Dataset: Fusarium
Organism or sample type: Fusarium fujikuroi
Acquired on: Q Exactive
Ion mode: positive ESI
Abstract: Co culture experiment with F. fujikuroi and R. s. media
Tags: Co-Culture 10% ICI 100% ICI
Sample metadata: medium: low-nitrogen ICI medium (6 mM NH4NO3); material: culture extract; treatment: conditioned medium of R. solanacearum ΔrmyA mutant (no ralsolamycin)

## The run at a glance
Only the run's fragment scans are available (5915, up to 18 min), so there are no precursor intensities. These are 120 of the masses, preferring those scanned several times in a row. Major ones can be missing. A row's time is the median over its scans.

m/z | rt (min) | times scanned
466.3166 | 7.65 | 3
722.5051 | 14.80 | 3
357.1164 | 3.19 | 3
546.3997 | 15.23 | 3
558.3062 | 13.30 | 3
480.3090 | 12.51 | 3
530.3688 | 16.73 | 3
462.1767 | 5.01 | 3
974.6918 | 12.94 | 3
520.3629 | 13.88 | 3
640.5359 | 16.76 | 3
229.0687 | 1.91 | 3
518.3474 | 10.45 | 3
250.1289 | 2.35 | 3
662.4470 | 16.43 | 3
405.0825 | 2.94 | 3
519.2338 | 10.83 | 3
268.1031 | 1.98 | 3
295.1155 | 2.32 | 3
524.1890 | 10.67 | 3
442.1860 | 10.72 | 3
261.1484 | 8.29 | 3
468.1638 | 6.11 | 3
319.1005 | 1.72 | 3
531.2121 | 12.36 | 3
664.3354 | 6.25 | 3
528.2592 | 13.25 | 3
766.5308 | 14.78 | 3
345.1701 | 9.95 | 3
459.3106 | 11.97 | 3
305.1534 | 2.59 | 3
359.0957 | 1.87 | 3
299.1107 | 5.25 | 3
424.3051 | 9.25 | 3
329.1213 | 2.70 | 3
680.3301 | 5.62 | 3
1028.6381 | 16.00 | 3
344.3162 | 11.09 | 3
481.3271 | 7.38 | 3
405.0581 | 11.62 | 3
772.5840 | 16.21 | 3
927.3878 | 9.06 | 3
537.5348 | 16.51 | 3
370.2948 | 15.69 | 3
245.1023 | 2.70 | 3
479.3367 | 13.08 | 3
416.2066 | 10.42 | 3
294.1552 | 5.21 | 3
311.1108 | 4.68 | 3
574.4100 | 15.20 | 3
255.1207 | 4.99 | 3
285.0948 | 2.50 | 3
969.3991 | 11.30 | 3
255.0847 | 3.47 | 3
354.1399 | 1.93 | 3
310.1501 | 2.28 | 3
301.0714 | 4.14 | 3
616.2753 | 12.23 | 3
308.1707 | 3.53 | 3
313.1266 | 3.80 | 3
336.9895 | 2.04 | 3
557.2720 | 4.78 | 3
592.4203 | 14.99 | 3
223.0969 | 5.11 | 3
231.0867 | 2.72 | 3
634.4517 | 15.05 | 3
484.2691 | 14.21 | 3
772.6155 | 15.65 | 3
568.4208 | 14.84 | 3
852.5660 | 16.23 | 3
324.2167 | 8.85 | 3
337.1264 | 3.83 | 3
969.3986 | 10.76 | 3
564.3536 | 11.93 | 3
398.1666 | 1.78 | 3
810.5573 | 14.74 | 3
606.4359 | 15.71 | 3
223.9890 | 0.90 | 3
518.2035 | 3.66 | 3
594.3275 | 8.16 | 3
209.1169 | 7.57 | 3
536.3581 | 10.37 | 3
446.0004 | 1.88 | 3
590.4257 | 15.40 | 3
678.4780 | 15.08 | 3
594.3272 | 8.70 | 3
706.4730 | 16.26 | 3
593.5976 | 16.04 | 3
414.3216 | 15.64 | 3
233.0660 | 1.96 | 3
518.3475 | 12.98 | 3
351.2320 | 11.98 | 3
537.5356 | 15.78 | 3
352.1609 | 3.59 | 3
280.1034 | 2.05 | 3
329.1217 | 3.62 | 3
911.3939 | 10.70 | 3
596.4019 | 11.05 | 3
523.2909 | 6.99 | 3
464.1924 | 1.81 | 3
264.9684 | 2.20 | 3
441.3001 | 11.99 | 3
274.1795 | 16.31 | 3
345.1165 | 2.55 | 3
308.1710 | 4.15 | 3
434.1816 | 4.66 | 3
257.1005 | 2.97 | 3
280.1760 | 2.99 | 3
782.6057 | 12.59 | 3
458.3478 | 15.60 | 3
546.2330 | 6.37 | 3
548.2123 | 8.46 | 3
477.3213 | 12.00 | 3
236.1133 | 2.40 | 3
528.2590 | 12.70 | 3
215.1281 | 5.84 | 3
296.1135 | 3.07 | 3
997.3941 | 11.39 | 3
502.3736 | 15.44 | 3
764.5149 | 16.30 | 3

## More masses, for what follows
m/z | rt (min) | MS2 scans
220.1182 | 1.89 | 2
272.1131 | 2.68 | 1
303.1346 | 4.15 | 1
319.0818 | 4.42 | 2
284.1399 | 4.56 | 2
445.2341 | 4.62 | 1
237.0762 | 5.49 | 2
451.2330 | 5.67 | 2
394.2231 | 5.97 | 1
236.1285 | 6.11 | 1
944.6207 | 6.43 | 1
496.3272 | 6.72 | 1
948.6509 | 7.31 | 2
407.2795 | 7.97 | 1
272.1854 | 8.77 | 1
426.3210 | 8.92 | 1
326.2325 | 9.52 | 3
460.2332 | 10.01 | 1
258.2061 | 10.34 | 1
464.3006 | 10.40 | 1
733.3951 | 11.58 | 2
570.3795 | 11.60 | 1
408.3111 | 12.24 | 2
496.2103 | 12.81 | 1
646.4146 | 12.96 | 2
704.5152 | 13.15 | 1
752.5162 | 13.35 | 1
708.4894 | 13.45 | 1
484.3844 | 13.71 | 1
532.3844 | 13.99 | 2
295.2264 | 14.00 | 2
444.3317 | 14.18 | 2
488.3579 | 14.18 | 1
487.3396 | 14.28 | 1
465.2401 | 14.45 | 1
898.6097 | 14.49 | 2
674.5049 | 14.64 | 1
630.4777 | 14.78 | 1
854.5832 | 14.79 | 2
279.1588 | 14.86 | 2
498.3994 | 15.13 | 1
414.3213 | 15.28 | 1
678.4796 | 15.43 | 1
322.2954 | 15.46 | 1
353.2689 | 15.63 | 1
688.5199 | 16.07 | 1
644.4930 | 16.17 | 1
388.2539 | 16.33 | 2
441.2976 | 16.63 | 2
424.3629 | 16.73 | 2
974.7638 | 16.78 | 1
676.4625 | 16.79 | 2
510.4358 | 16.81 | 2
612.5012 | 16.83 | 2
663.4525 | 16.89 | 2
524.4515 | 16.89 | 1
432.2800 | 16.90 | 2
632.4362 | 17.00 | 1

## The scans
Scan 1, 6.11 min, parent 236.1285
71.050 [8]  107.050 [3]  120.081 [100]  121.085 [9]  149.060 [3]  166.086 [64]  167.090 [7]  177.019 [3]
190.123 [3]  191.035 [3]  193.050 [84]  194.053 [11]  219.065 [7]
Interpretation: Tentatively Phe-C4:0, CCCC(=O)NC(Cc1ccccc1)C(=O)O (C13H17NO3, [M+H]+). Estimated probability 0.50. Class: Carboxylic acids and derivatives.
Peaks: 166.086 C9H12NO2+ (C4H6O lost); 120.081 C8H10N+ (C5H8O3 lost); 71.050 C4H7O+ (C9H11NO2 lost)
Possible structures for C13H17NO3 [M+H]+ (probability): Phe-C4:0, CCCC(=O)NC(Cc1ccccc1)C(=O)O: 0.50; 2-(2-methylpropanoylamino)-3-phenylpropanoic acid, CC(C)C(=O)NC(Cc1ccccc1)C(=O)O: 0.18; none of these: 0.32

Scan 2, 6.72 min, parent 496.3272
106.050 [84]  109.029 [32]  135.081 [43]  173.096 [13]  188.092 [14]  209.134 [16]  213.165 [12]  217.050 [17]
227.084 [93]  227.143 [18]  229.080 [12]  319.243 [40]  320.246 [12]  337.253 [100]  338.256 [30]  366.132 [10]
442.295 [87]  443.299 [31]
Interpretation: Likely Ser-CA, CC(CCC(=O)NC(CO)C(=O)O)C1CCC2C3C(O)CC4CC(O)CCC4(C)C3CC(O)C12C or a close isomer (C27H45NO7, [M+H]+). Estimated probability 0.76. Class: Steroids and steroid derivatives.
Peaks: 442.295 C27H40NO4+ (3 H2O lost); 337.253 C24H33O+; 319.243 C24H31+; 227.143 C16H19O+; 217.050 C12H9O4+; 213.165 C16H21+; 209.134 C16H17+; 188.092 C8H14NO4+; 173.096 C12H13O+; 135.081 C9H11O+; 109.029 C6H5O2+; 106.050 C3H8NO3+

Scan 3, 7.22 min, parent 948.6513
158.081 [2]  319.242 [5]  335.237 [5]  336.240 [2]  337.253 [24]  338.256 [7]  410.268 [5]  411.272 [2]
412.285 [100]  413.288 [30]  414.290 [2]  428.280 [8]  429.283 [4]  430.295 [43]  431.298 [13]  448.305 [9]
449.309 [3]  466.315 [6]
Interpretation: Likely glycocholic acid, CC(CCC(=O)NCC(=O)O)C1CCC2C3C(O)CC4CC(O)CCC4(C)C3CC(O)C12C or a close isomer (C26H43NO6, [2M+NH4]+). Estimated probability 0.87. Class: Steroids and steroid derivatives. Another ion of the same compound would help confirm this.
Peaks: 429.283 C18H41N2O9+; 428.280 C26H38NO4+; 412.285 C26H38NO3+; 319.242 C24H31+

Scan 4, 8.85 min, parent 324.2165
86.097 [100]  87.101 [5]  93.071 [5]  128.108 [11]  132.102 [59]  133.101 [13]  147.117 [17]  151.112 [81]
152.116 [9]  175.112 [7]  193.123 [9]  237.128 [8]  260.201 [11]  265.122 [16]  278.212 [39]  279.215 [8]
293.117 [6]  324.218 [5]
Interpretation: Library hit: JA-L-Ile; C18H29NO4; [M+H]+; CCC=CCC1C(=O)CCC1CC(=O)NC(C(=O)O)C(C)CC. Isomers are not excluded.
Peaks: 324.218 C18H30NO4+ precursor; 278.212 C17H28NO2+ (CH2O2 lost); 260.201 C17H26NO+ (CH2O2 + H2O lost); 193.123 C12H17O2+ (C6H13NO2 lost); 175.112 C12H15O+ (C6H15NO3 lost); 151.112 C10H15O+ (C8H15NO3 lost); 147.117 C11H15+ (C7H15NO4 lost); 133.101 C10H13+ (C8H17NO4 lost); 132.102 C6H14NO2+ (C12H16O2 lost); 128.108 C7H14NO+ (C11H16O3 lost); 93.071 C7H9+; 86.097 C5H12N+

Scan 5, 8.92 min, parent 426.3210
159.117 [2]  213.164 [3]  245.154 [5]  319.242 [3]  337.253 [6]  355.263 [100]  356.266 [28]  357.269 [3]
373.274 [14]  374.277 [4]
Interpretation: [M+NH4]+, C24H40O5, CC(CCC(=O)O)C1CCC2C3C(O)CC4CC(O)CCC4(C)C3CC(O)C12C, cholic acid [level 2].
Peaks: 355.263 C24H35O2+; 337.253 C24H33O+; 213.164 C16H21+

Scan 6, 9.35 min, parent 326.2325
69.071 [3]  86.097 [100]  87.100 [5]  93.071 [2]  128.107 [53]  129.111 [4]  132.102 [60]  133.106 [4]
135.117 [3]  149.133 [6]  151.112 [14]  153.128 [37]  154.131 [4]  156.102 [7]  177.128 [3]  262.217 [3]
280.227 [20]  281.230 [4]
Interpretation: Likely N-<9,10-dihydrojasmonoyl>-(S)-isoleucine, CCCCCC1C(=O)CCC1CC(=O)NC(C(=O)O)C(C)CC or a close isomer (C18H31NO4, [M+H]+). Estimated probability 0.71. Class: Carboxylic acids and derivatives.
Peaks: 280.227 C17H30NO2+ (CH2O2 lost); 156.102 C8H14NO2+ (C10H18O2 lost); 153.128 C10H17O+ (C8H15NO3 lost); 151.112 C10H15O+ (C8H17NO3 lost); 149.133 C11H17+ (C7H15NO4 lost); 132.102 C6H14NO2+ (C12H18O2 lost); 128.107 C7H14NO+ (C11H18O3 lost); 86.097 C5H12N+

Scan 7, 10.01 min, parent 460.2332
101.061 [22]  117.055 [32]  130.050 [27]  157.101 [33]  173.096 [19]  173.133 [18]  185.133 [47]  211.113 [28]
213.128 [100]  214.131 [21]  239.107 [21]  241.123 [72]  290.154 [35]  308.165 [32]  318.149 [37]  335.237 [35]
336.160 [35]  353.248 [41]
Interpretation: [M+H]+ of C25H33NO7; a weak lead is Lankacidin C, CC(=O)C(=O)NC1C=C(C)C=CC(O)CC=C(C)C=CC(O)CC2OC(=O)C1(C)C(=O)C2C or something close to it. Estimated probability 0.58.
Peaks: 353.248 C24H33O2+ (CHNO5 lost); 335.237 C24H31O+ (CH3NO6 lost); 308.165 C20H22NO2+ (C5H12O5 lost); 241.123 C16H17O2+; 239.107 C16H15O2+; 213.128 C15H17O+; 211.113 C15H15O+; 185.133 C14H17+; 173.133 C13H17+; 173.096 C12H13O+; 157.101 C12H13+; 130.050 C5H8NO3+; 117.055 C5H9O3+; 101.061 C5H9O2+
Possible structures for C25H33NO7 [M+H]+ (probability): Lankacidin C, CC(=O)C(=O)NC1C=C(C)C=CC(O)CC=C(C)C=CC(O)CC2OC(=O)C1(C)C(=O)C2C: 0.43; none of these: 0.57

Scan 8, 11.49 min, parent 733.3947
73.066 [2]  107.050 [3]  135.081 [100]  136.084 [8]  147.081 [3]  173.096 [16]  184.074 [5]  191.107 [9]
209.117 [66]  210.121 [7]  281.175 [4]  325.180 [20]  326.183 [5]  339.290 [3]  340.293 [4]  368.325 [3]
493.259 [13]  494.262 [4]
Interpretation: [M+H]+ of C43H56O10; a weak lead is CC(C)(c1ccc(OCC(O)CO)cc1)c1ccc(OCC(O)CCCC(O)COc2ccc(C(C)(C)c3ccc(OCC(O)CO)cc3)cc2)cc1 or something close to it. Estimated probability 0.52.
Peaks: 493.259 C30H37O6+; 325.180 C21H25O3+; 209.117 C12H17O3+; 191.107 C12H15O2+; 173.096 C12H13O+; 135.081 C9H11O+

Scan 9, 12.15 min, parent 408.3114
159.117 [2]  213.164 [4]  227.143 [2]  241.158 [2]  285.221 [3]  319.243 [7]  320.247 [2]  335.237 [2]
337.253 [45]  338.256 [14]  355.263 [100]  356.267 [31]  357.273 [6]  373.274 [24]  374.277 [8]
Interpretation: [M+NH4]+ of C24H38O4; a weak lead is 7alpha-hydroxy-3-oxo-5beta-cholan-24-oate, CC(CCC(=O)O)C1CCC2C3C(O)CC4CC(=O)CCC4(C)C3CCC12C or something close to it. Estimated probability 0.68.
Peaks: 373.274 C24H37O3+ (H2O + NH3 lost); 355.263 C24H35O2+ (2 H2O + NH3 lost); 337.253 C24H33O+; 319.243 C24H31+; 213.164 C16H21+
Possible structures for C24H38O4 [M+NH4]+ (probability): 7alpha-hydroxy-3-oxo-5beta-cholan-24-oate, CC(CCC(=O)O)C1CCC2C3C(O)CC4CC(=O)CCC4(C)C3CCC12C: 0.41; 12alpha-hydroxy-3-oxo-5beta-cholan-24-oate, CC(CCC(=O)O)C1CCC2C3CCC4CC(=O)CCC4(C)C3CC(O)C12C: 0.24; 3beta-Hydroxy-11-oxo-5beta-cholan-24-oic Acid, CC(CCC(=O)O)C1CCC2C3CCC4CC(O)CCC4(C)C3C(=O)CC12C: 0.06; CC(CCC(=O)O)C1CCC2C3CC(=O)C4CC(O)CCC4(C)C3CCC12C: 0.05; none of these: 0.24

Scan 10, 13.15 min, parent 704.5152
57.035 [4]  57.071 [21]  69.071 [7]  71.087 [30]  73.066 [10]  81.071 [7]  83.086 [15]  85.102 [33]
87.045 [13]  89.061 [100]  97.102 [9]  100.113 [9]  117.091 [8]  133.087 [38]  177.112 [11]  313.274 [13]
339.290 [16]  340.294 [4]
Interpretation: [M+NH4]+ of C34H70O13; a weak lead is CCCCCCCCCCOCCOCCOCCOCCOCCOCCOCCOCCOCCOCCOCCOCCO or something close to it. Estimated probability 0.51.
Peaks: 339.290 C21H39O3+; 313.274 C19H37O3+; 177.112 C8H17O4+; 133.087 C6H13O3+; 117.091 C6H13O2+; 97.102 C7H13+; 89.061 C4H9O2+; 87.045 C4H7O2+; 85.102 C6H13+; 83.086 C6H11+; 81.071 C6H9+; 73.066 C4H9O+; 71.087 C5H11+; 69.071 C5H9+; 57.071 C4H9+; 57.035 C3H5O+
Possible structures for C34H70O13 [M+NH4]+ (probability): CCCCCCCCCCOCCOCCOCCOCCOCCOCCOCCOCCOCCOCCOCCOCCO: 0.29; none of these: 0.71

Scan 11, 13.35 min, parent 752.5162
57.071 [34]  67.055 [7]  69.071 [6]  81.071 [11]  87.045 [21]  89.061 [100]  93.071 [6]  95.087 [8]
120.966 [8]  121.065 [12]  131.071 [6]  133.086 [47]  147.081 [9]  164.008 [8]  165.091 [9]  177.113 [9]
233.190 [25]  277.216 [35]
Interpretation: [M+NH4]+ of C38H70O13, probably CC(C)(C)CC(C)(C)c1ccc(OCCOCCOCCOCCOCCOCCOCCOCCOCCOCCOCCOCCO)cc1. Estimated probability 0.72. Class: Benzene and substituted derivatives.
Peaks: 277.216 C18H29O2+ from *CCOCCOc1ccc(C(C)(C)CC(C)(C)C)cc1; 233.190 C16H25O+ from *CCOc1ccc(C(C)(C)CC(C)(C)C)cc1; 177.113 C8H17O4+ from *CCOCCOCCOCCO; 165.091 C10H13O2+; 147.081 C10H11O+; 133.086 C6H13O3+ from *CCOCCOCCO; 131.071 C6H11O3+; 121.065 C8H9O+; 95.087 C7H11+; 93.071 C7H9+; 89.061 C4H9O2+ from *CCOCCO; 87.045 C4H7O2+; 81.071 C6H9+; 69.071 C5H9+; 67.055 C5H7+; 57.071 C4H9+ from *C(C)(C)C
Possible structures for C38H70O13 [M+NH4]+ (probability): CC(C)(C)CC(C)(C)c1ccc(OCCOCCOCCOCCOCCOCCOCCOCCOCCOCCOCCOCCO)cc1: 0.72; CCCCCCCCc1ccc(OCCOCCOCCOCCOCCOCCOCCOCCOCCOCCOCCOCCO)cc1: 0.04; none of these: 0.24

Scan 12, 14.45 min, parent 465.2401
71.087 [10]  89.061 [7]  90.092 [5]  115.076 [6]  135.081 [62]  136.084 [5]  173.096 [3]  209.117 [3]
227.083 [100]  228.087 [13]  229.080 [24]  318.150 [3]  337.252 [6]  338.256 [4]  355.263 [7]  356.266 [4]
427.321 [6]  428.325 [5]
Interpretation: [M+H]+ of C26H37ClO5; a weak lead is CCCCOCC(O)COc1ccc(C(C)(C)c2ccc(OCC(O)CCl)c(C)c2)cc1 or something close to it. Estimated probability 0.51. Class: Benzene and substituted derivatives.
Peaks: 355.263 C24H35O2+ (C2H3ClO3 lost); 337.252 C24H33O+ (C2H5ClO4 lost); 227.083 C12H16ClO2+; 135.081 C9H11O+; 115.076 C6H11O2+; 71.087 C5H11+

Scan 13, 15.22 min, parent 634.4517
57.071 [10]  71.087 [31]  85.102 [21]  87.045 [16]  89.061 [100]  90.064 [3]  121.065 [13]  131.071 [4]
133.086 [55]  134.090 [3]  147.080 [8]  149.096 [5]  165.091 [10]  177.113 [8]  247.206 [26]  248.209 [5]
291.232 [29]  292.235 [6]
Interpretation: Nonoxynol-9, C33H60O10, [M+NH4]+, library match (level 2). SMILES CCCCCCCCCc1ccc(OCCOCCOCCOCCOCCOCCOCCOCCOCCO)cc1.
Peaks: 291.232 C19H31O2+ from *CCOCCOc1ccc(CCCCCCCCC)cc1; 247.206 C17H27O+ from *CCOc1ccc(CCCCCCCCC)cc1; 177.113 C8H17O4+ from *CCOCCOCCOCCO; 165.091 C10H13O2+; 149.096 C10H13O+; 147.080 C10H11O+; 133.086 C6H13O3+ from *CCOCCOCCO; 131.071 C6H11O3+; 121.065 C8H9O+; 89.061 C4H9O2+ from *CCOCCO; 87.045 C4H7O2+; 85.102 C6H13+ from *CCCCCC; 71.087 C5H11+ from *CCCCC; 57.071 C4H9+ from *CCCC

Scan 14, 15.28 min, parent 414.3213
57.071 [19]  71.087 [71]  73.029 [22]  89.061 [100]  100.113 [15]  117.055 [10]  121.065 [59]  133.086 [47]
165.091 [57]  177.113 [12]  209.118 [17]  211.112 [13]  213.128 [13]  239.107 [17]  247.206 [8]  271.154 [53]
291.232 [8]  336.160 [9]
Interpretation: [M+NH4]+ of C23H40O5; a weak lead is nonoxynol 4, CCCCCCCCCc1ccc(OCCOCCOCCOCCO)cc1 or something close to it. Estimated probability 0.51.
Peaks: 271.154 C14H23O5+ (C9H21N lost); 213.128 C15H17O+; 211.112 C15H15O+; 209.118 C12H17O3+; 165.091 C10H13O2+; 121.065 C8H9O+; 117.055 C5H9O3+; 73.029 C3H5O2+; 71.087 C5H11+; 57.071 C4H9+

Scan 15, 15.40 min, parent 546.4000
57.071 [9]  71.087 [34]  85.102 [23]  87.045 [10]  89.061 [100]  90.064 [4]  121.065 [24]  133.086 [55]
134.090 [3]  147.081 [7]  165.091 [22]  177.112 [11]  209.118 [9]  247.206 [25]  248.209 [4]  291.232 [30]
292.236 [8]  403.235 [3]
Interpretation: [M+NH4]+ of C29H52O8; a weak lead is CCCCCCCCCc1ccc(OCCOCCOCCOCCOCCOCCOCCO)cc1 or something close to it. Estimated probability 0.52.
Peaks: 291.232 C19H31O2+; 247.206 C17H27O+; 209.118 C12H17O3+; 165.091 C10H13O2+; 147.081 C10H11O+; 121.065 C8H9O+; 87.045 C4H7O2+; 85.102 C6H13+; 71.087 C5H11+; 57.071 C4H9+
Possible structures for C29H52O8 [M+NH4]+ (probability): CCCCCCCCCc1ccc(OCCOCCOCCOCCOCCOCCOCCO)cc1: 0.22; CCCCCCC(C)(C)c1ccc(OCCOCCOCCOCCOCCOCCOCCO)cc1: 0.18; none of these: 0.60

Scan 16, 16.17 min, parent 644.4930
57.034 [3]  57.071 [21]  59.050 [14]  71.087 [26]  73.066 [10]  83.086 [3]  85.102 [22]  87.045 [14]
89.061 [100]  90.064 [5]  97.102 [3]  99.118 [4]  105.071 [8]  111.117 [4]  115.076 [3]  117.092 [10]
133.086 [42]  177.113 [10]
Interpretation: [M+NH4]+ of C32H66O11; a weak lead is CCCCCCCCCCCCOCCOCCOCCOCCOCCOCCOCCOCCOCCOCCO or something close to it. Estimated probability 0.53.
Peaks: 177.113 C8H17O4+; 133.086 C6H13O3+; 117.092 C6H13O2+; 105.071 C8H9+; 99.118 C7H15+; 89.061 C4H9O2+; 87.045 C4H7O2+; 85.102 C6H13+; 73.066 C4H9O+; 71.087 C5H11+; 59.050 C3H7O+; 57.071 C4H9+

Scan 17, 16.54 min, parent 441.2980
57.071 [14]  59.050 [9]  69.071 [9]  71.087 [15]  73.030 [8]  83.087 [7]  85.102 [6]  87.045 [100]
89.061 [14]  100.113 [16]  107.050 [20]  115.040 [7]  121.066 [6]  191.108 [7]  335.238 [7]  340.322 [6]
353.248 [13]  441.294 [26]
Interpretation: [M+Na]+ of C26H42O4; a weak lead is Diisononyl phthalate, CC(C)CCCCCCOC(=O)c1ccccc1C(=O)OCCCCCCC(C)C or something close to it. Another ion of the same compound would help confirm this. Estimated probability 0.54.
Peaks: 335.238 C24H31O+; 191.108 C12H15O2+; 121.066 C8H9O+; 115.040 C5H7O3+; 107.050 C7H7O+; 87.045 C4H7O2+; 85.102 C6H13+; 83.087 C6H11+; 73.030 C3H5O2+; 71.087 C5H11+; 57.071 C4H9+

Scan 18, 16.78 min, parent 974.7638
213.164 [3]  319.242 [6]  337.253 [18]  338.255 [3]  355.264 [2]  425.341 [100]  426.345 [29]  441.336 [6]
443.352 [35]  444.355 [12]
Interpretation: [2M+NH4]+ of C29H50O5; a weak lead is CCCCCOC(=O)CCC(C)C1CCC2C3C(O)CC4CC(O)CCC4(C)C3CC(O)C12C or something close to it. Another ion of the same compound would help confirm this. Estimated probability 0.68.
Peaks: 425.341 C29H45O2+; 337.253 C24H33O+; 319.242 C24H31+

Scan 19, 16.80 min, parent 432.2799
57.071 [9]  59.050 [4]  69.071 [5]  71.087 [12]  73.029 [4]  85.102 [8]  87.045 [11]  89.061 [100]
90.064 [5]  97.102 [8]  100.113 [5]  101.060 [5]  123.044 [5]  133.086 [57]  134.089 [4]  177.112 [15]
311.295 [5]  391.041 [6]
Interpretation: Tentatively Nonaethylene glycol, OCCOCCOCCOCCOCCOCCOCCOCCOCCO (C18H38O10, [M+NH4]+). Estimated probability 0.66.
Peaks: 177.112 C8H17O4+; 133.086 C6H13O3+; 123.044 C7H7O2+; 101.060 C5H9O2+; 97.102 C7H13+; 89.061 C4H9O2+; 87.045 C4H7O2+; 85.102 C6H13+; 71.087 C5H11+; 69.071 C5H9+; 59.050 C3H7O+; 57.071 C4H9+
Possible structures for C18H38O10 [M+NH4]+ (probability): Nonaethylene glycol, OCCOCCOCCOCCOCCOCCOCCOCCOCCO: 0.66; none of these: 0.34

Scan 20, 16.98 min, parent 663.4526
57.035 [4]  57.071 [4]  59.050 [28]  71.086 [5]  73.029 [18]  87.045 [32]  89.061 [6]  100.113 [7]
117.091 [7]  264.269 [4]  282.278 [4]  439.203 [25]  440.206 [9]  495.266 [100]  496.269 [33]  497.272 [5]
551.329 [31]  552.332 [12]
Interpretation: Likely Tris(2,4-di-tert-butylphenyl)phosphate, CC(C)(C)c1ccc(OP(=O)(Oc2ccc(C(C)(C)C)cc2C(C)(C)C)Oc2ccc(C(C)(C)C)cc2C(C)(C)C)c(C(C)(C)C)c1 or a close isomer (C42H63O4P, [M+H]+). Estimated probability 0.75.
Peaks: 551.329 C34H48O4P+ (C8H16 lost); 495.266 C30H40O4P+ (C12H24 lost); 439.203 C26H32O4P+; 71.086 C5H11+; 59.050 C3H7O+; 57.071 C4H9+
Possible structures for C42H63O4P [M+H]+ (probability): Tris(2,4-di-tert-butylphenyl)phosphate, CC(C)(C)c1ccc(OP(=O)(Oc2ccc(C(C)(C)C)cc2C(C)(C)C)Oc2ccc(C(C)(C)C)cc2C(C)(C)C)c(C(C)(C)C)c1: 0.43; tris(2,3-ditert-butylphenyl) phosphate, CC(C)(C)c1cccc(OP(=O)(Oc2cccc(C(C)(C)C)c2C(C)(C)C)Oc2cccc(C(C)(C)C)c2C(C)(C)C)c1C(C)(C)C: 0.08; tris(2,6-ditert-butylphenyl) phosphate, CC(C)(C)c1cccc(C(C)(C)C)c1OP(=O)(Oc1c(C(C)(C)C)cccc1C(C)(C)C)Oc1c(C(C)(C)C)cccc1C(C)(C)C: 0.07; tris(2,5-ditert-butylphenyl) phosphate, CC(C)(C)c1ccc(C(C)(C)C)c(OP(=O)(Oc2cc(C(C)(C)C)ccc2C(C)(C)C)Oc2cc(C(C)(C)C)ccc2C(C)(C)C)c1: 0.03; none of these: 0.39

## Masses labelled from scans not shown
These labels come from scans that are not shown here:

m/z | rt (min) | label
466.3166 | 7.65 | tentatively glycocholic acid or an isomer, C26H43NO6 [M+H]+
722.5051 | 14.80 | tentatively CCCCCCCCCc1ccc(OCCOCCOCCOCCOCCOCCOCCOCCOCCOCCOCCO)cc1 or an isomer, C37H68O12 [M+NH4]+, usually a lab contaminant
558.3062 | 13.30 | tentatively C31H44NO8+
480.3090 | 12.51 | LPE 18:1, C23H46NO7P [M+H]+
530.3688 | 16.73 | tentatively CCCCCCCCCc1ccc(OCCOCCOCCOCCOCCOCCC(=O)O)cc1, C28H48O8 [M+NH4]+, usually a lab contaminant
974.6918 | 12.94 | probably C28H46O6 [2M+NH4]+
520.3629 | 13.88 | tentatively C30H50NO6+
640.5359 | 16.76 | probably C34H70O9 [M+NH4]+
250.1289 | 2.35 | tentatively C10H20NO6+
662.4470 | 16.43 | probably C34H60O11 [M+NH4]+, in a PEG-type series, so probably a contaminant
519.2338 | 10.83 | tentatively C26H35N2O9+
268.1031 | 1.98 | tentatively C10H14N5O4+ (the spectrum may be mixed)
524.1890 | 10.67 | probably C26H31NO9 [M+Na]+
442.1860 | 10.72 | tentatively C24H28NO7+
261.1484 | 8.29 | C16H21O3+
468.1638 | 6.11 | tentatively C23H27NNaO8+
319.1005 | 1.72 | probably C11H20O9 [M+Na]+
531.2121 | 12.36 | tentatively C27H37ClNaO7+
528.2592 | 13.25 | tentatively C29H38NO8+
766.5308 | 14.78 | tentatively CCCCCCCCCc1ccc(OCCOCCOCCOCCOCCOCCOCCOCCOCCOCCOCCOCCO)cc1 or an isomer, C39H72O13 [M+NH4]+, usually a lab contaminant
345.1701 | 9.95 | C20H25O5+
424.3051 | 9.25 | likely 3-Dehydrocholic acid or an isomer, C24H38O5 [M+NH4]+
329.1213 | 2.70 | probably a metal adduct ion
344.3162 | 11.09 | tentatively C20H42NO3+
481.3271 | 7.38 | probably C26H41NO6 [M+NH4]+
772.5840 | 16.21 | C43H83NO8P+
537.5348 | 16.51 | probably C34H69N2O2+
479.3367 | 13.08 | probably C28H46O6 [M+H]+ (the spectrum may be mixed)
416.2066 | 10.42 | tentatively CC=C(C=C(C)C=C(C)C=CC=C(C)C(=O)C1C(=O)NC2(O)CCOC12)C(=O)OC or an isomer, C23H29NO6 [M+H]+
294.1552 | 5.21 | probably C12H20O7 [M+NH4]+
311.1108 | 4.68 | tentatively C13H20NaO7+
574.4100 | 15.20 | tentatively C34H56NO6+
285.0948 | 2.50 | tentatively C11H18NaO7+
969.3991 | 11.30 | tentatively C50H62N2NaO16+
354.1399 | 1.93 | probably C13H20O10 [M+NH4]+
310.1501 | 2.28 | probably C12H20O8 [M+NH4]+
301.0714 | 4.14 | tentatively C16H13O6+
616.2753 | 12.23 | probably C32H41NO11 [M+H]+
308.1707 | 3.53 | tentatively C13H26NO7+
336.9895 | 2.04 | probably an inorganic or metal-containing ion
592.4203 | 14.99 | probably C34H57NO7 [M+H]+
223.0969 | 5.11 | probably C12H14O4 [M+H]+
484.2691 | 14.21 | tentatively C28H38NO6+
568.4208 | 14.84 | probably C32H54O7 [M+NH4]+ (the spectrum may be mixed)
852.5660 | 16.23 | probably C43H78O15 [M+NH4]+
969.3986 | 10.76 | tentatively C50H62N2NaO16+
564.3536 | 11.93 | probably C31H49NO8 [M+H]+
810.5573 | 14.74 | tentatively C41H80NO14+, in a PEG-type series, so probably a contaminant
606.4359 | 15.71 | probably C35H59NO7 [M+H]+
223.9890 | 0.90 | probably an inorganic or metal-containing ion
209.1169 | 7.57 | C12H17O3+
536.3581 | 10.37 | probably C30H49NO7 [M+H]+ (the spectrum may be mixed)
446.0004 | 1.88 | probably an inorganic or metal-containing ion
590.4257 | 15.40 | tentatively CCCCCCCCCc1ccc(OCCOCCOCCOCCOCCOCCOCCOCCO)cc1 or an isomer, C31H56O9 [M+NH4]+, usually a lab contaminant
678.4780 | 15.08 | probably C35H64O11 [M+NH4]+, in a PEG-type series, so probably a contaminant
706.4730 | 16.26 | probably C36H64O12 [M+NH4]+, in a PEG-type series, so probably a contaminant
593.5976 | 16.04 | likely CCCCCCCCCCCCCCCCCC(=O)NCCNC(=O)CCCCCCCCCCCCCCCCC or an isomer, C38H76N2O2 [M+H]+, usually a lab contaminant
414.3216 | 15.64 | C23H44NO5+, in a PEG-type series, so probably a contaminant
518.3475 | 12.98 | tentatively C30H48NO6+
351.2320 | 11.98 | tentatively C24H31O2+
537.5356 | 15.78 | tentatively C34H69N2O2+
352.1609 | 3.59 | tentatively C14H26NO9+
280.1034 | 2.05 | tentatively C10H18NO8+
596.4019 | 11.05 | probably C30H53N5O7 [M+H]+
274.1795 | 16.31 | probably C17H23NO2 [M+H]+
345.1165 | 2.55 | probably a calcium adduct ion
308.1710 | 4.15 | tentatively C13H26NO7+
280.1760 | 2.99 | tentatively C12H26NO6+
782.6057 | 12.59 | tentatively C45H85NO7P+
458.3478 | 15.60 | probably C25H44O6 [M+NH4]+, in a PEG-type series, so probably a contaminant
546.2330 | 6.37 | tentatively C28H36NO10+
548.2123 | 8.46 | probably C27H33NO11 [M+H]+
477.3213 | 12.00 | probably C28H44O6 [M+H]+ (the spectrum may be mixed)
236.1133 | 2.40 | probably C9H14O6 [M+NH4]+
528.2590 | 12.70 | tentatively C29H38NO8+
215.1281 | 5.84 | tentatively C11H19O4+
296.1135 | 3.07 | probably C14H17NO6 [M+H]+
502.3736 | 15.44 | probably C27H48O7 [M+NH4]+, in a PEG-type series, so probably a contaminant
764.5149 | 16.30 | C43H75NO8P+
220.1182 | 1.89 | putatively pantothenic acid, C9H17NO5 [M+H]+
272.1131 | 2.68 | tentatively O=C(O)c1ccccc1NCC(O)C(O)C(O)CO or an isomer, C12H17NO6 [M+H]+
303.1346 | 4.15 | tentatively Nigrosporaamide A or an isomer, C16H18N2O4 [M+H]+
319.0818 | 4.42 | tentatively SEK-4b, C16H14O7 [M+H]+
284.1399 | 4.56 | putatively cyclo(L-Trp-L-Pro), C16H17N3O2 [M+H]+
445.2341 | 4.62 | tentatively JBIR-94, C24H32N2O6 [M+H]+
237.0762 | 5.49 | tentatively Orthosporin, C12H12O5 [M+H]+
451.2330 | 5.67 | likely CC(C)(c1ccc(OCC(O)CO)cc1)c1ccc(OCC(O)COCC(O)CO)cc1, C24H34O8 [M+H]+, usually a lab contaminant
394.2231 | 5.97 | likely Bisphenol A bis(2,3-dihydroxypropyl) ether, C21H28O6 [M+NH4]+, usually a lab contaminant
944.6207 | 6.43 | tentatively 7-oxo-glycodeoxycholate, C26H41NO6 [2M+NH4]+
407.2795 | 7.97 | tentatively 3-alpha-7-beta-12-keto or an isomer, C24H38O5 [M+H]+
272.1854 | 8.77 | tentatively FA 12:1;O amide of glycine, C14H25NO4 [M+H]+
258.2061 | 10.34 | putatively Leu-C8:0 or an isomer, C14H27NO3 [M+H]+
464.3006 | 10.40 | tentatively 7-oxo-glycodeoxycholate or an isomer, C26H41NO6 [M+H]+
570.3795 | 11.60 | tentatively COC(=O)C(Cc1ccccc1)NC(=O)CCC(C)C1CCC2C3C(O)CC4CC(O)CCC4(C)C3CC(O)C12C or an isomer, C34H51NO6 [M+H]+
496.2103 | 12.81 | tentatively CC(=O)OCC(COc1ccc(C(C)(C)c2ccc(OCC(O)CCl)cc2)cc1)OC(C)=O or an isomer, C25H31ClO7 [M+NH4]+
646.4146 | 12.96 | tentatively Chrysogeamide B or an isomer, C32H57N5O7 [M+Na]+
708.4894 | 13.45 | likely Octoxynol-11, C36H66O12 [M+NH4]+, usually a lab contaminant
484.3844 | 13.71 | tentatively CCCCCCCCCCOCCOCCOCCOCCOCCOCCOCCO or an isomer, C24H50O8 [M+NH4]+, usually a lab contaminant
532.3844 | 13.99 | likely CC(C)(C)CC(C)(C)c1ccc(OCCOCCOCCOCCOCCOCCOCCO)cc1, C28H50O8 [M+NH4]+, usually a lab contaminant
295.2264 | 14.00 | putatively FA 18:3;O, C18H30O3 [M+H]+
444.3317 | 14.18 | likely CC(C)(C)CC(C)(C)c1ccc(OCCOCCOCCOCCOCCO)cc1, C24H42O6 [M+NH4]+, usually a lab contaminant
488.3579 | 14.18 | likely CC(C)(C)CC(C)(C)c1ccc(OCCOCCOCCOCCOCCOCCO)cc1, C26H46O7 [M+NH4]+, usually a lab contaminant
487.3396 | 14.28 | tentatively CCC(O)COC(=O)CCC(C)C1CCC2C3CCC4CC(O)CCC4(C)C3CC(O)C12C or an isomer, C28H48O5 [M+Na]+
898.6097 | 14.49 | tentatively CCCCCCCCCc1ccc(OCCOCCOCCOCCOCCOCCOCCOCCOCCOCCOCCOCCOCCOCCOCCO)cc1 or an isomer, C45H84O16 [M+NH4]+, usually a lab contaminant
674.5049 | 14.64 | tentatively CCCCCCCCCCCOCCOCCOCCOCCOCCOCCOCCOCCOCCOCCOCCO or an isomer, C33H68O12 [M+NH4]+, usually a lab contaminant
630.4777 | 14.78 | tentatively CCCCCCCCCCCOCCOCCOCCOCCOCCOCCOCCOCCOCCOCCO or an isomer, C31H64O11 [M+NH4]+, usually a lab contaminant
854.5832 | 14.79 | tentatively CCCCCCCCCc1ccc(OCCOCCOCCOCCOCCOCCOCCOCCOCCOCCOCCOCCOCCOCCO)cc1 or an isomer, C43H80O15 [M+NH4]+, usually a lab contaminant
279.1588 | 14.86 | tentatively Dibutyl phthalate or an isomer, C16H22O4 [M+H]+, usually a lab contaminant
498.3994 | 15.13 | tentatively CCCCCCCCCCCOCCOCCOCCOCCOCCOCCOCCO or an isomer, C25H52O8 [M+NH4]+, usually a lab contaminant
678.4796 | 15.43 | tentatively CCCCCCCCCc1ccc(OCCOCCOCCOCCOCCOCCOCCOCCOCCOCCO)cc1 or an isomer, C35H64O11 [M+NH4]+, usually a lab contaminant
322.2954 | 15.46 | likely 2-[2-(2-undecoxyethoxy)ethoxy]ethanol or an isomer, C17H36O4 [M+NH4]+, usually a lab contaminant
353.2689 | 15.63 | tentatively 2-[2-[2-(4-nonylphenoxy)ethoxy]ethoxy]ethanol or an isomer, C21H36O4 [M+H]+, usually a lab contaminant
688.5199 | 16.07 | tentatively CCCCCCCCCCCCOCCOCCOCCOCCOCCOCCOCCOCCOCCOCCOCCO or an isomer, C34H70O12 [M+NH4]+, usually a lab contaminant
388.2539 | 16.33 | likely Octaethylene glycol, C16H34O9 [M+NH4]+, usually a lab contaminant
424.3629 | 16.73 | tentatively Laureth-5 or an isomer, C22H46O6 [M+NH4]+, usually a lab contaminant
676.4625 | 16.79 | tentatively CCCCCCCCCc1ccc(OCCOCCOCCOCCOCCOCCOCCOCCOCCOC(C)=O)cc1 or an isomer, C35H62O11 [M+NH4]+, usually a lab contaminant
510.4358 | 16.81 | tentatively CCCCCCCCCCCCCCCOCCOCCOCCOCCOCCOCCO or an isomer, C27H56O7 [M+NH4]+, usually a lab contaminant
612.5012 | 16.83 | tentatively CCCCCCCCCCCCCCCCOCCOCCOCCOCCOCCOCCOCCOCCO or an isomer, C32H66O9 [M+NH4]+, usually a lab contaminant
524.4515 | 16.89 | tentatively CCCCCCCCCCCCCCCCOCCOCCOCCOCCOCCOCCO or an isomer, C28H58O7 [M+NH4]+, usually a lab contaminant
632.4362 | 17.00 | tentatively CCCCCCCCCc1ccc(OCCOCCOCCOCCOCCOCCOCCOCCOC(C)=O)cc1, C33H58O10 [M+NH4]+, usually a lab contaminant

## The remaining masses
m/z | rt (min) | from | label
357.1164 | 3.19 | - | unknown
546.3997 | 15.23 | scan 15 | tentatively CCCCCCCCCc1ccc(OCCOCCOCCOCCOCCOCCOCCO)cc1 or an isomer, C29H52O8 [M+NH4]+, usually a lab contaminant
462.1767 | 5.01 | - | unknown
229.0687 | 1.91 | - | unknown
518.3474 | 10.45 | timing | probably [M+H-H2O]+ of the molecule that gives 536.3581 (C30H49NO7)
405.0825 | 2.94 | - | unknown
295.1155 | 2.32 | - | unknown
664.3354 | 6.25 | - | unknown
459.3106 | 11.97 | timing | probably [M+H-H2O]+ of the molecule that gives 477.3213 (C28H44O6)
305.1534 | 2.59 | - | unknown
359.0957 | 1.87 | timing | probably [M+Na]+ of the molecule that gives 354.1399 (C13H20O10)
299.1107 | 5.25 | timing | probably [M+Na]+ of the molecule that gives 294.1552 (C12H20O7)
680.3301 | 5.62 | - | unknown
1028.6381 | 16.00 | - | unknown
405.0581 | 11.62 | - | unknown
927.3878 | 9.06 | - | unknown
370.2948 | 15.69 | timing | probably [M+NH4]+ of the molecule that gives 353.2689 (C21H36O4), usually a lab contaminant
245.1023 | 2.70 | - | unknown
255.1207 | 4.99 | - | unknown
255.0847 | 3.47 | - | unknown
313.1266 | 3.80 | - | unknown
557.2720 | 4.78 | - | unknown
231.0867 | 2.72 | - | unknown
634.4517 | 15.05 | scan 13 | putatively Nonoxynol-9, C33H60O10 [M+NH4]+, usually a lab contaminant
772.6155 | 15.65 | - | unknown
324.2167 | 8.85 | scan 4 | putatively JA-L-Ile or an isomer, C18H29NO4 [M+H]+
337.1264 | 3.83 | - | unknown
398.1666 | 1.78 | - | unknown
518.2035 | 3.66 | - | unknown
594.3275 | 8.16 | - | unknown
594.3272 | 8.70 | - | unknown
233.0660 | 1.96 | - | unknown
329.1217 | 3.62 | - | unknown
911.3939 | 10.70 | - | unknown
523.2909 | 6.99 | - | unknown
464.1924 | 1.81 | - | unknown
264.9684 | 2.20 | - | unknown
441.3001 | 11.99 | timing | probably [M+H-2H2O]+ of the molecule that gives 477.3213 (C28H44O6)
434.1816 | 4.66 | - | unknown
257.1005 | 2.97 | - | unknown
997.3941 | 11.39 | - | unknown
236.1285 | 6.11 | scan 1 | tentatively Phe-C4:0, C13H17NO3 [M+H]+
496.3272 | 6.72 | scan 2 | likely Ser-CA or an isomer, C27H45NO7 [M+H]+
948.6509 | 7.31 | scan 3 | likely glycocholic acid or an isomer, C26H43NO6 [2M+NH4]+
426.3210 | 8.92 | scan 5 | putatively cholic acid, C24H40O5 [M+NH4]+
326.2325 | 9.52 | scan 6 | likely N-<9,10-dihydrojasmonoyl>-(S)-isoleucine or an isomer, C18H31NO4 [M+H]+
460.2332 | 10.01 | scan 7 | tentatively Lankacidin C or an isomer, C25H33NO7 [M+H]+
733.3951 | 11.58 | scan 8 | tentatively CC(C)(c1ccc(OCC(O)CO)cc1)c1ccc(OCC(O)CCCC(O)COc2ccc(C(C)(C)c3ccc(OCC(O)CO)cc3)cc2)cc1 or an isomer, C43H56O10 [M+H]+
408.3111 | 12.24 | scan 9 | tentatively 7alpha-hydroxy-3-oxo-5beta-cholan-24-oate or an isomer, C24H38O4 [M+NH4]+
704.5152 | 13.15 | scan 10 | tentatively CCCCCCCCCCOCCOCCOCCOCCOCCOCCOCCOCCOCCOCCOCCOCCO or an isomer, C34H70O13 [M+NH4]+, usually a lab contaminant
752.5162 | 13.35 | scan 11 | likely CC(C)(C)CC(C)(C)c1ccc(OCCOCCOCCOCCOCCOCCOCCOCCOCCOCCOCCOCCO)cc1, C38H70O13 [M+NH4]+, usually a lab contaminant
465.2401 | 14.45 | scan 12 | tentatively CCCCOCC(O)COc1ccc(C(C)(C)c2ccc(OCC(O)CCl)c(C)c2)cc1 or an isomer, C26H37ClO5 [M+H]+
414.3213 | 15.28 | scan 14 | tentatively nonoxynol 4 or an isomer, C23H40O5 [M+NH4]+, usually a lab contaminant
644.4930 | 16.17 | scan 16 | tentatively CCCCCCCCCCCCOCCOCCOCCOCCOCCOCCOCCOCCOCCOCCO or an isomer, C32H66O11 [M+NH4]+, usually a lab contaminant
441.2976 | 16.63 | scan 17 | tentatively Diisononyl phthalate or an isomer, C26H42O4 [M+Na]+, usually a lab contaminant
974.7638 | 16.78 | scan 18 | tentatively CCCCCOC(=O)CCC(C)C1CCC2C3C(O)CC4CC(O)CCC4(C)C3CC(O)C12C or an isomer, C29H50O5 [2M+NH4]+
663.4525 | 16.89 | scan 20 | likely Tris(2,4-di-tert-butylphenyl)phosphate or an isomer, C42H63O4P [M+H]+, usually a lab contaminant
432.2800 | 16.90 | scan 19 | tentatively Nonaethylene glycol, C18H38O10 [M+NH4]+, usually a lab contaminant

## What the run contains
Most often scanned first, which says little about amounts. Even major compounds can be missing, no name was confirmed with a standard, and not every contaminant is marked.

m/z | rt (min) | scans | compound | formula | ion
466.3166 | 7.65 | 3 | tentatively glycocholic acid or an isomer | C26H43NO6 | [M+H]+
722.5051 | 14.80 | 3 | tentatively CCCCCCCCCc1ccc(OCCOCCOCCOCCOCCOCCOCCOCCOCCOCCOCCO)cc1 or an isomer, usually a lab contaminant | C37H68O12 | [M+NH4]+
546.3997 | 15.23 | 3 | tentatively CCCCCCCCCc1ccc(OCCOCCOCCOCCOCCOCCOCCO)cc1 or an isomer, usually a lab contaminant | C29H52O8 | [M+NH4]+
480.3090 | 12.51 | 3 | LPE 18:1 | C23H46NO7P | [M+H]+
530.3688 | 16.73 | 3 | tentatively CCCCCCCCCc1ccc(OCCOCCOCCOCCOCCOCCC(=O)O)cc1, usually a lab contaminant | C28H48O8 | [M+NH4]+
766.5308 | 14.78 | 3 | tentatively CCCCCCCCCc1ccc(OCCOCCOCCOCCOCCOCCOCCOCCOCCOCCOCCOCCO)cc1 or an isomer, usually a lab contaminant | C39H72O13 | [M+NH4]+
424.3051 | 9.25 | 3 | likely 3-Dehydrocholic acid or an isomer | C24H38O5 | [M+NH4]+
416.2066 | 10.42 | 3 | tentatively CC=C(C=C(C)C=C(C)C=CC=C(C)C(=O)C1C(=O)NC2(O)CCOC12)C(=O)OC or an isomer | C23H29NO6 | [M+H]+
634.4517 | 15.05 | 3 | putatively Nonoxynol-9, usually a lab contaminant | C33H60O10 | [M+NH4]+
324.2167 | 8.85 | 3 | putatively JA-L-Ile or an isomer | C18H29NO4 | [M+H]+
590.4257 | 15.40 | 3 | tentatively CCCCCCCCCc1ccc(OCCOCCOCCOCCOCCOCCOCCOCCO)cc1 or an isomer, usually a lab contaminant | C31H56O9 | [M+NH4]+
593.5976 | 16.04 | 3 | likely CCCCCCCCCCCCCCCCCC(=O)NCCNC(=O)CCCCCCCCCCCCCCCCC or an isomer, usually a lab contaminant | C38H76N2O2 | [M+H]+
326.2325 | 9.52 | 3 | likely N-<9,10-dihydrojasmonoyl>-(S)-isoleucine or an isomer | C18H31NO4 | [M+H]+
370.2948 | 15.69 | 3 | tentatively 2-[2-[2-(4-nonylphenoxy)ethoxy]ethoxy]ethanol or an isomer, usually a lab contaminant | C21H36O4 | probably [M+NH4]+
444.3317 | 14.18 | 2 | likely CC(C)(C)CC(C)(C)c1ccc(OCCOCCOCCOCCOCCO)cc1, usually a lab contaminant | C24H42O6 | [M+NH4]+
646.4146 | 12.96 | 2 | tentatively Chrysogeamide B or an isomer | C32H57N5O7 | [M+Na]+
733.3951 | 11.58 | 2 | tentatively CC(C)(c1ccc(OCC(O)CO)cc1)c1ccc(OCC(O)CCCC(O)COc2ccc(C(C)(C)c3ccc(OCC(O)CO)cc3)cc2)cc1 or an isomer | C43H56O10 | [M+H]+
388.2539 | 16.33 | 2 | likely Octaethylene glycol, usually a lab contaminant | C16H34O9 | [M+NH4]+
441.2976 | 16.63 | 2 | tentatively Diisononyl phthalate or an isomer, usually a lab contaminant | C26H42O4 | [M+Na]+
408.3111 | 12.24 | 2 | tentatively 7alpha-hydroxy-3-oxo-5beta-cholan-24-oate or an isomer | C24H38O4 | [M+NH4]+
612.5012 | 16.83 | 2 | tentatively CCCCCCCCCCCCCCCCOCCOCCOCCOCCOCCOCCOCCOCCO or an isomer, usually a lab contaminant | C32H66O9 | [M+NH4]+
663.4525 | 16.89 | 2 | likely Tris(2,4-di-tert-butylphenyl)phosphate or an isomer, usually a lab contaminant | C42H63O4P | [M+H]+
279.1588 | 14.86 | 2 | tentatively Dibutyl phthalate or an isomer, usually a lab contaminant | C16H22O4 | [M+H]+
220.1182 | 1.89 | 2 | putatively pantothenic acid | C9H17NO5 | [M+H]+
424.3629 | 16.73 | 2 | tentatively Laureth-5 or an isomer, usually a lab contaminant | C22H46O6 | [M+NH4]+
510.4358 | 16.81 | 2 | tentatively CCCCCCCCCCCCCCCOCCOCCOCCOCCOCCOCCO or an isomer, usually a lab contaminant | C27H56O7 | [M+NH4]+
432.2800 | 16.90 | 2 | tentatively Nonaethylene glycol, usually a lab contaminant | C18H38O10 | [M+NH4]+
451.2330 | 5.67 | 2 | likely CC(C)(c1ccc(OCC(O)CO)cc1)c1ccc(OCC(O)COCC(O)CO)cc1, usually a lab contaminant | C24H34O8 | [M+H]+
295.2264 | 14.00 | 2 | putatively FA 18:3;O | C18H30O3 | [M+H]+
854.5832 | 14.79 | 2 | tentatively CCCCCCCCCc1ccc(OCCOCCOCCOCCOCCOCCOCCOCCOCCOCCOCCOCCOCCOCCO)cc1 or an isomer, usually a lab contaminant | C43H80O15 | [M+NH4]+
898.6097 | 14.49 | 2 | tentatively CCCCCCCCCc1ccc(OCCOCCOCCOCCOCCOCCOCCOCCOCCOCCOCCOCCOCCOCCOCCO)cc1 or an isomer, usually a lab contaminant | C45H84O16 | [M+NH4]+
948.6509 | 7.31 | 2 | likely glycocholic acid or an isomer | C26H43NO6 | [2M+NH4]+
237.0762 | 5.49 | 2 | tentatively Orthosporin | C12H12O5 | [M+H]+
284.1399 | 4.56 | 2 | putatively cyclo(L-Trp-L-Pro) | C16H17N3O2 | [M+H]+
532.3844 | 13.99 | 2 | likely CC(C)(C)CC(C)(C)c1ccc(OCCOCCOCCOCCOCCOCCOCCO)cc1, usually a lab contaminant | C28H50O8 | [M+NH4]+
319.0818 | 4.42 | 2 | tentatively SEK-4b | C16H14O7 | [M+H]+
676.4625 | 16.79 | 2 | tentatively CCCCCCCCCc1ccc(OCCOCCOCCOCCOCCOCCOCCOCCOCCOC(C)=O)cc1 or an isomer, usually a lab contaminant | C35H62O11 | [M+NH4]+
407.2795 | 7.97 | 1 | tentatively 3-alpha-7-beta-12-keto or an isomer | C24H38O5 | [M+H]+
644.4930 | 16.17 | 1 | tentatively CCCCCCCCCCCCOCCOCCOCCOCCOCCOCCOCCOCCOCCOCCO or an isomer, usually a lab contaminant | C32H66O11 | [M+NH4]+
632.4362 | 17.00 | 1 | tentatively CCCCCCCCCc1ccc(OCCOCCOCCOCCOCCOCCOCCOCCOC(C)=O)cc1, usually a lab contaminant | C33H58O10 | [M+NH4]+
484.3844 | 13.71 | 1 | tentatively CCCCCCCCCCOCCOCCOCCOCCOCCOCCOCCO or an isomer, usually a lab contaminant | C24H50O8 | [M+NH4]+
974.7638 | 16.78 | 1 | tentatively CCCCCOC(=O)CCC(C)C1CCC2C3C(O)CC4CC(O)CCC4(C)C3CC(O)C12C or an isomer | C29H50O5 | [2M+NH4]+
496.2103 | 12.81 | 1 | tentatively CC(=O)OCC(COc1ccc(C(C)(C)c2ccc(OCC(O)CCl)cc2)cc1)OC(C)=O or an isomer | C25H31ClO7 | [M+NH4]+
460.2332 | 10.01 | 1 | tentatively Lankacidin C or an isomer | C25H33NO7 | [M+H]+
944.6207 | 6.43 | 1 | tentatively 7-oxo-glycodeoxycholate | C26H41NO6 | [2M+NH4]+
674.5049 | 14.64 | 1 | tentatively CCCCCCCCCCCOCCOCCOCCOCCOCCOCCOCCOCCOCCOCCOCCO or an isomer, usually a lab contaminant | C33H68O12 | [M+NH4]+
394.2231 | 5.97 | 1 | likely Bisphenol A bis(2,3-dihydroxypropyl) ether, usually a lab contaminant | C21H28O6 | [M+NH4]+
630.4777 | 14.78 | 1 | tentatively CCCCCCCCCCCOCCOCCOCCOCCOCCOCCOCCOCCOCCOCCO or an isomer, usually a lab contaminant | C31H64O11 | [M+NH4]+
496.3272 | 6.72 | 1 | likely Ser-CA or an isomer | C27H45NO7 | [M+H]+
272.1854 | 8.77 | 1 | tentatively FA 12:1;O amide of glycine | C14H25NO4 | [M+H]+
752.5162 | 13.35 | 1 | likely CC(C)(C)CC(C)(C)c1ccc(OCCOCCOCCOCCOCCOCCOCCOCCOCCOCCOCCOCCO)cc1, usually a lab contaminant | C38H70O13 | [M+NH4]+
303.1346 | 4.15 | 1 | tentatively Nigrosporaamide A or an isomer | C16H18N2O4 | [M+H]+
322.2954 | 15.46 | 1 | likely 2-[2-(2-undecoxyethoxy)ethoxy]ethanol or an isomer, usually a lab contaminant | C17H36O4 | [M+NH4]+
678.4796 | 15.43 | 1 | tentatively CCCCCCCCCc1ccc(OCCOCCOCCOCCOCCOCCOCCOCCOCCOCCO)cc1 or an isomer, usually a lab contaminant | C35H64O11 | [M+NH4]+
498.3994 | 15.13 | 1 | tentatively CCCCCCCCCCCOCCOCCOCCOCCOCCOCCOCCO or an isomer, usually a lab contaminant | C25H52O8 | [M+NH4]+
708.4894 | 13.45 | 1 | likely Octoxynol-11, usually a lab contaminant | C36H66O12 | [M+NH4]+
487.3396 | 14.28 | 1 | tentatively CCC(O)COC(=O)CCC(C)C1CCC2C3CCC4CC(O)CCC4(C)C3CC(O)C12C or an isomer | C28H48O5 | [M+Na]+
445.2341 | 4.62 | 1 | tentatively JBIR-94 | C24H32N2O6 | [M+H]+
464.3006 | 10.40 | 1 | tentatively 7-oxo-glycodeoxycholate or an isomer | C26H41NO6 | [M+H]+
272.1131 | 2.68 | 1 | tentatively O=C(O)c1ccccc1NCC(O)C(O)C(O)CO or an isomer | C12H17NO6 | [M+H]+
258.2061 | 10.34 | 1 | putatively Leu-C8:0 or an isomer | C14H27NO3 | [M+H]+
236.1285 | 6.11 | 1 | tentatively Phe-C4:0 | C13H17NO3 | [M+H]+
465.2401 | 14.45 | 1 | tentatively CCCCOCC(O)COc1ccc(C(C)(C)c2ccc(OCC(O)CCl)c(C)c2)cc1 or an isomer | C26H37ClO5 | [M+H]+
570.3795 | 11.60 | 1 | tentatively COC(=O)C(Cc1ccccc1)NC(=O)CCC(C)C1CCC2C3C(O)CC4CC(O)CCC4(C)C3CC(O)C12C or an isomer | C34H51NO6 | [M+H]+
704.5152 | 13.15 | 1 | tentatively CCCCCCCCCCOCCOCCOCCOCCOCCOCCOCCOCCOCCOCCOCCOCCO or an isomer, usually a lab contaminant | C34H70O13 | [M+NH4]+
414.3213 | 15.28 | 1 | tentatively nonoxynol 4 or an isomer, usually a lab contaminant | C23H40O5 | [M+NH4]+
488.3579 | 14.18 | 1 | likely CC(C)(C)CC(C)(C)c1ccc(OCCOCCOCCOCCOCCOCCO)cc1, usually a lab contaminant | C26H46O7 | [M+NH4]+
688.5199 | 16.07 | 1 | tentatively CCCCCCCCCCCCOCCOCCOCCOCCOCCOCCOCCOCCOCCOCCOCCO or an isomer, usually a lab contaminant | C34H70O12 | [M+NH4]+
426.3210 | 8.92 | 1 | putatively cholic acid | C24H40O5 | [M+NH4]+
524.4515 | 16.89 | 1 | tentatively CCCCCCCCCCCCCCCCOCCOCCOCCOCCOCCOCCO or an isomer, usually a lab contaminant | C28H58O7 | [M+NH4]+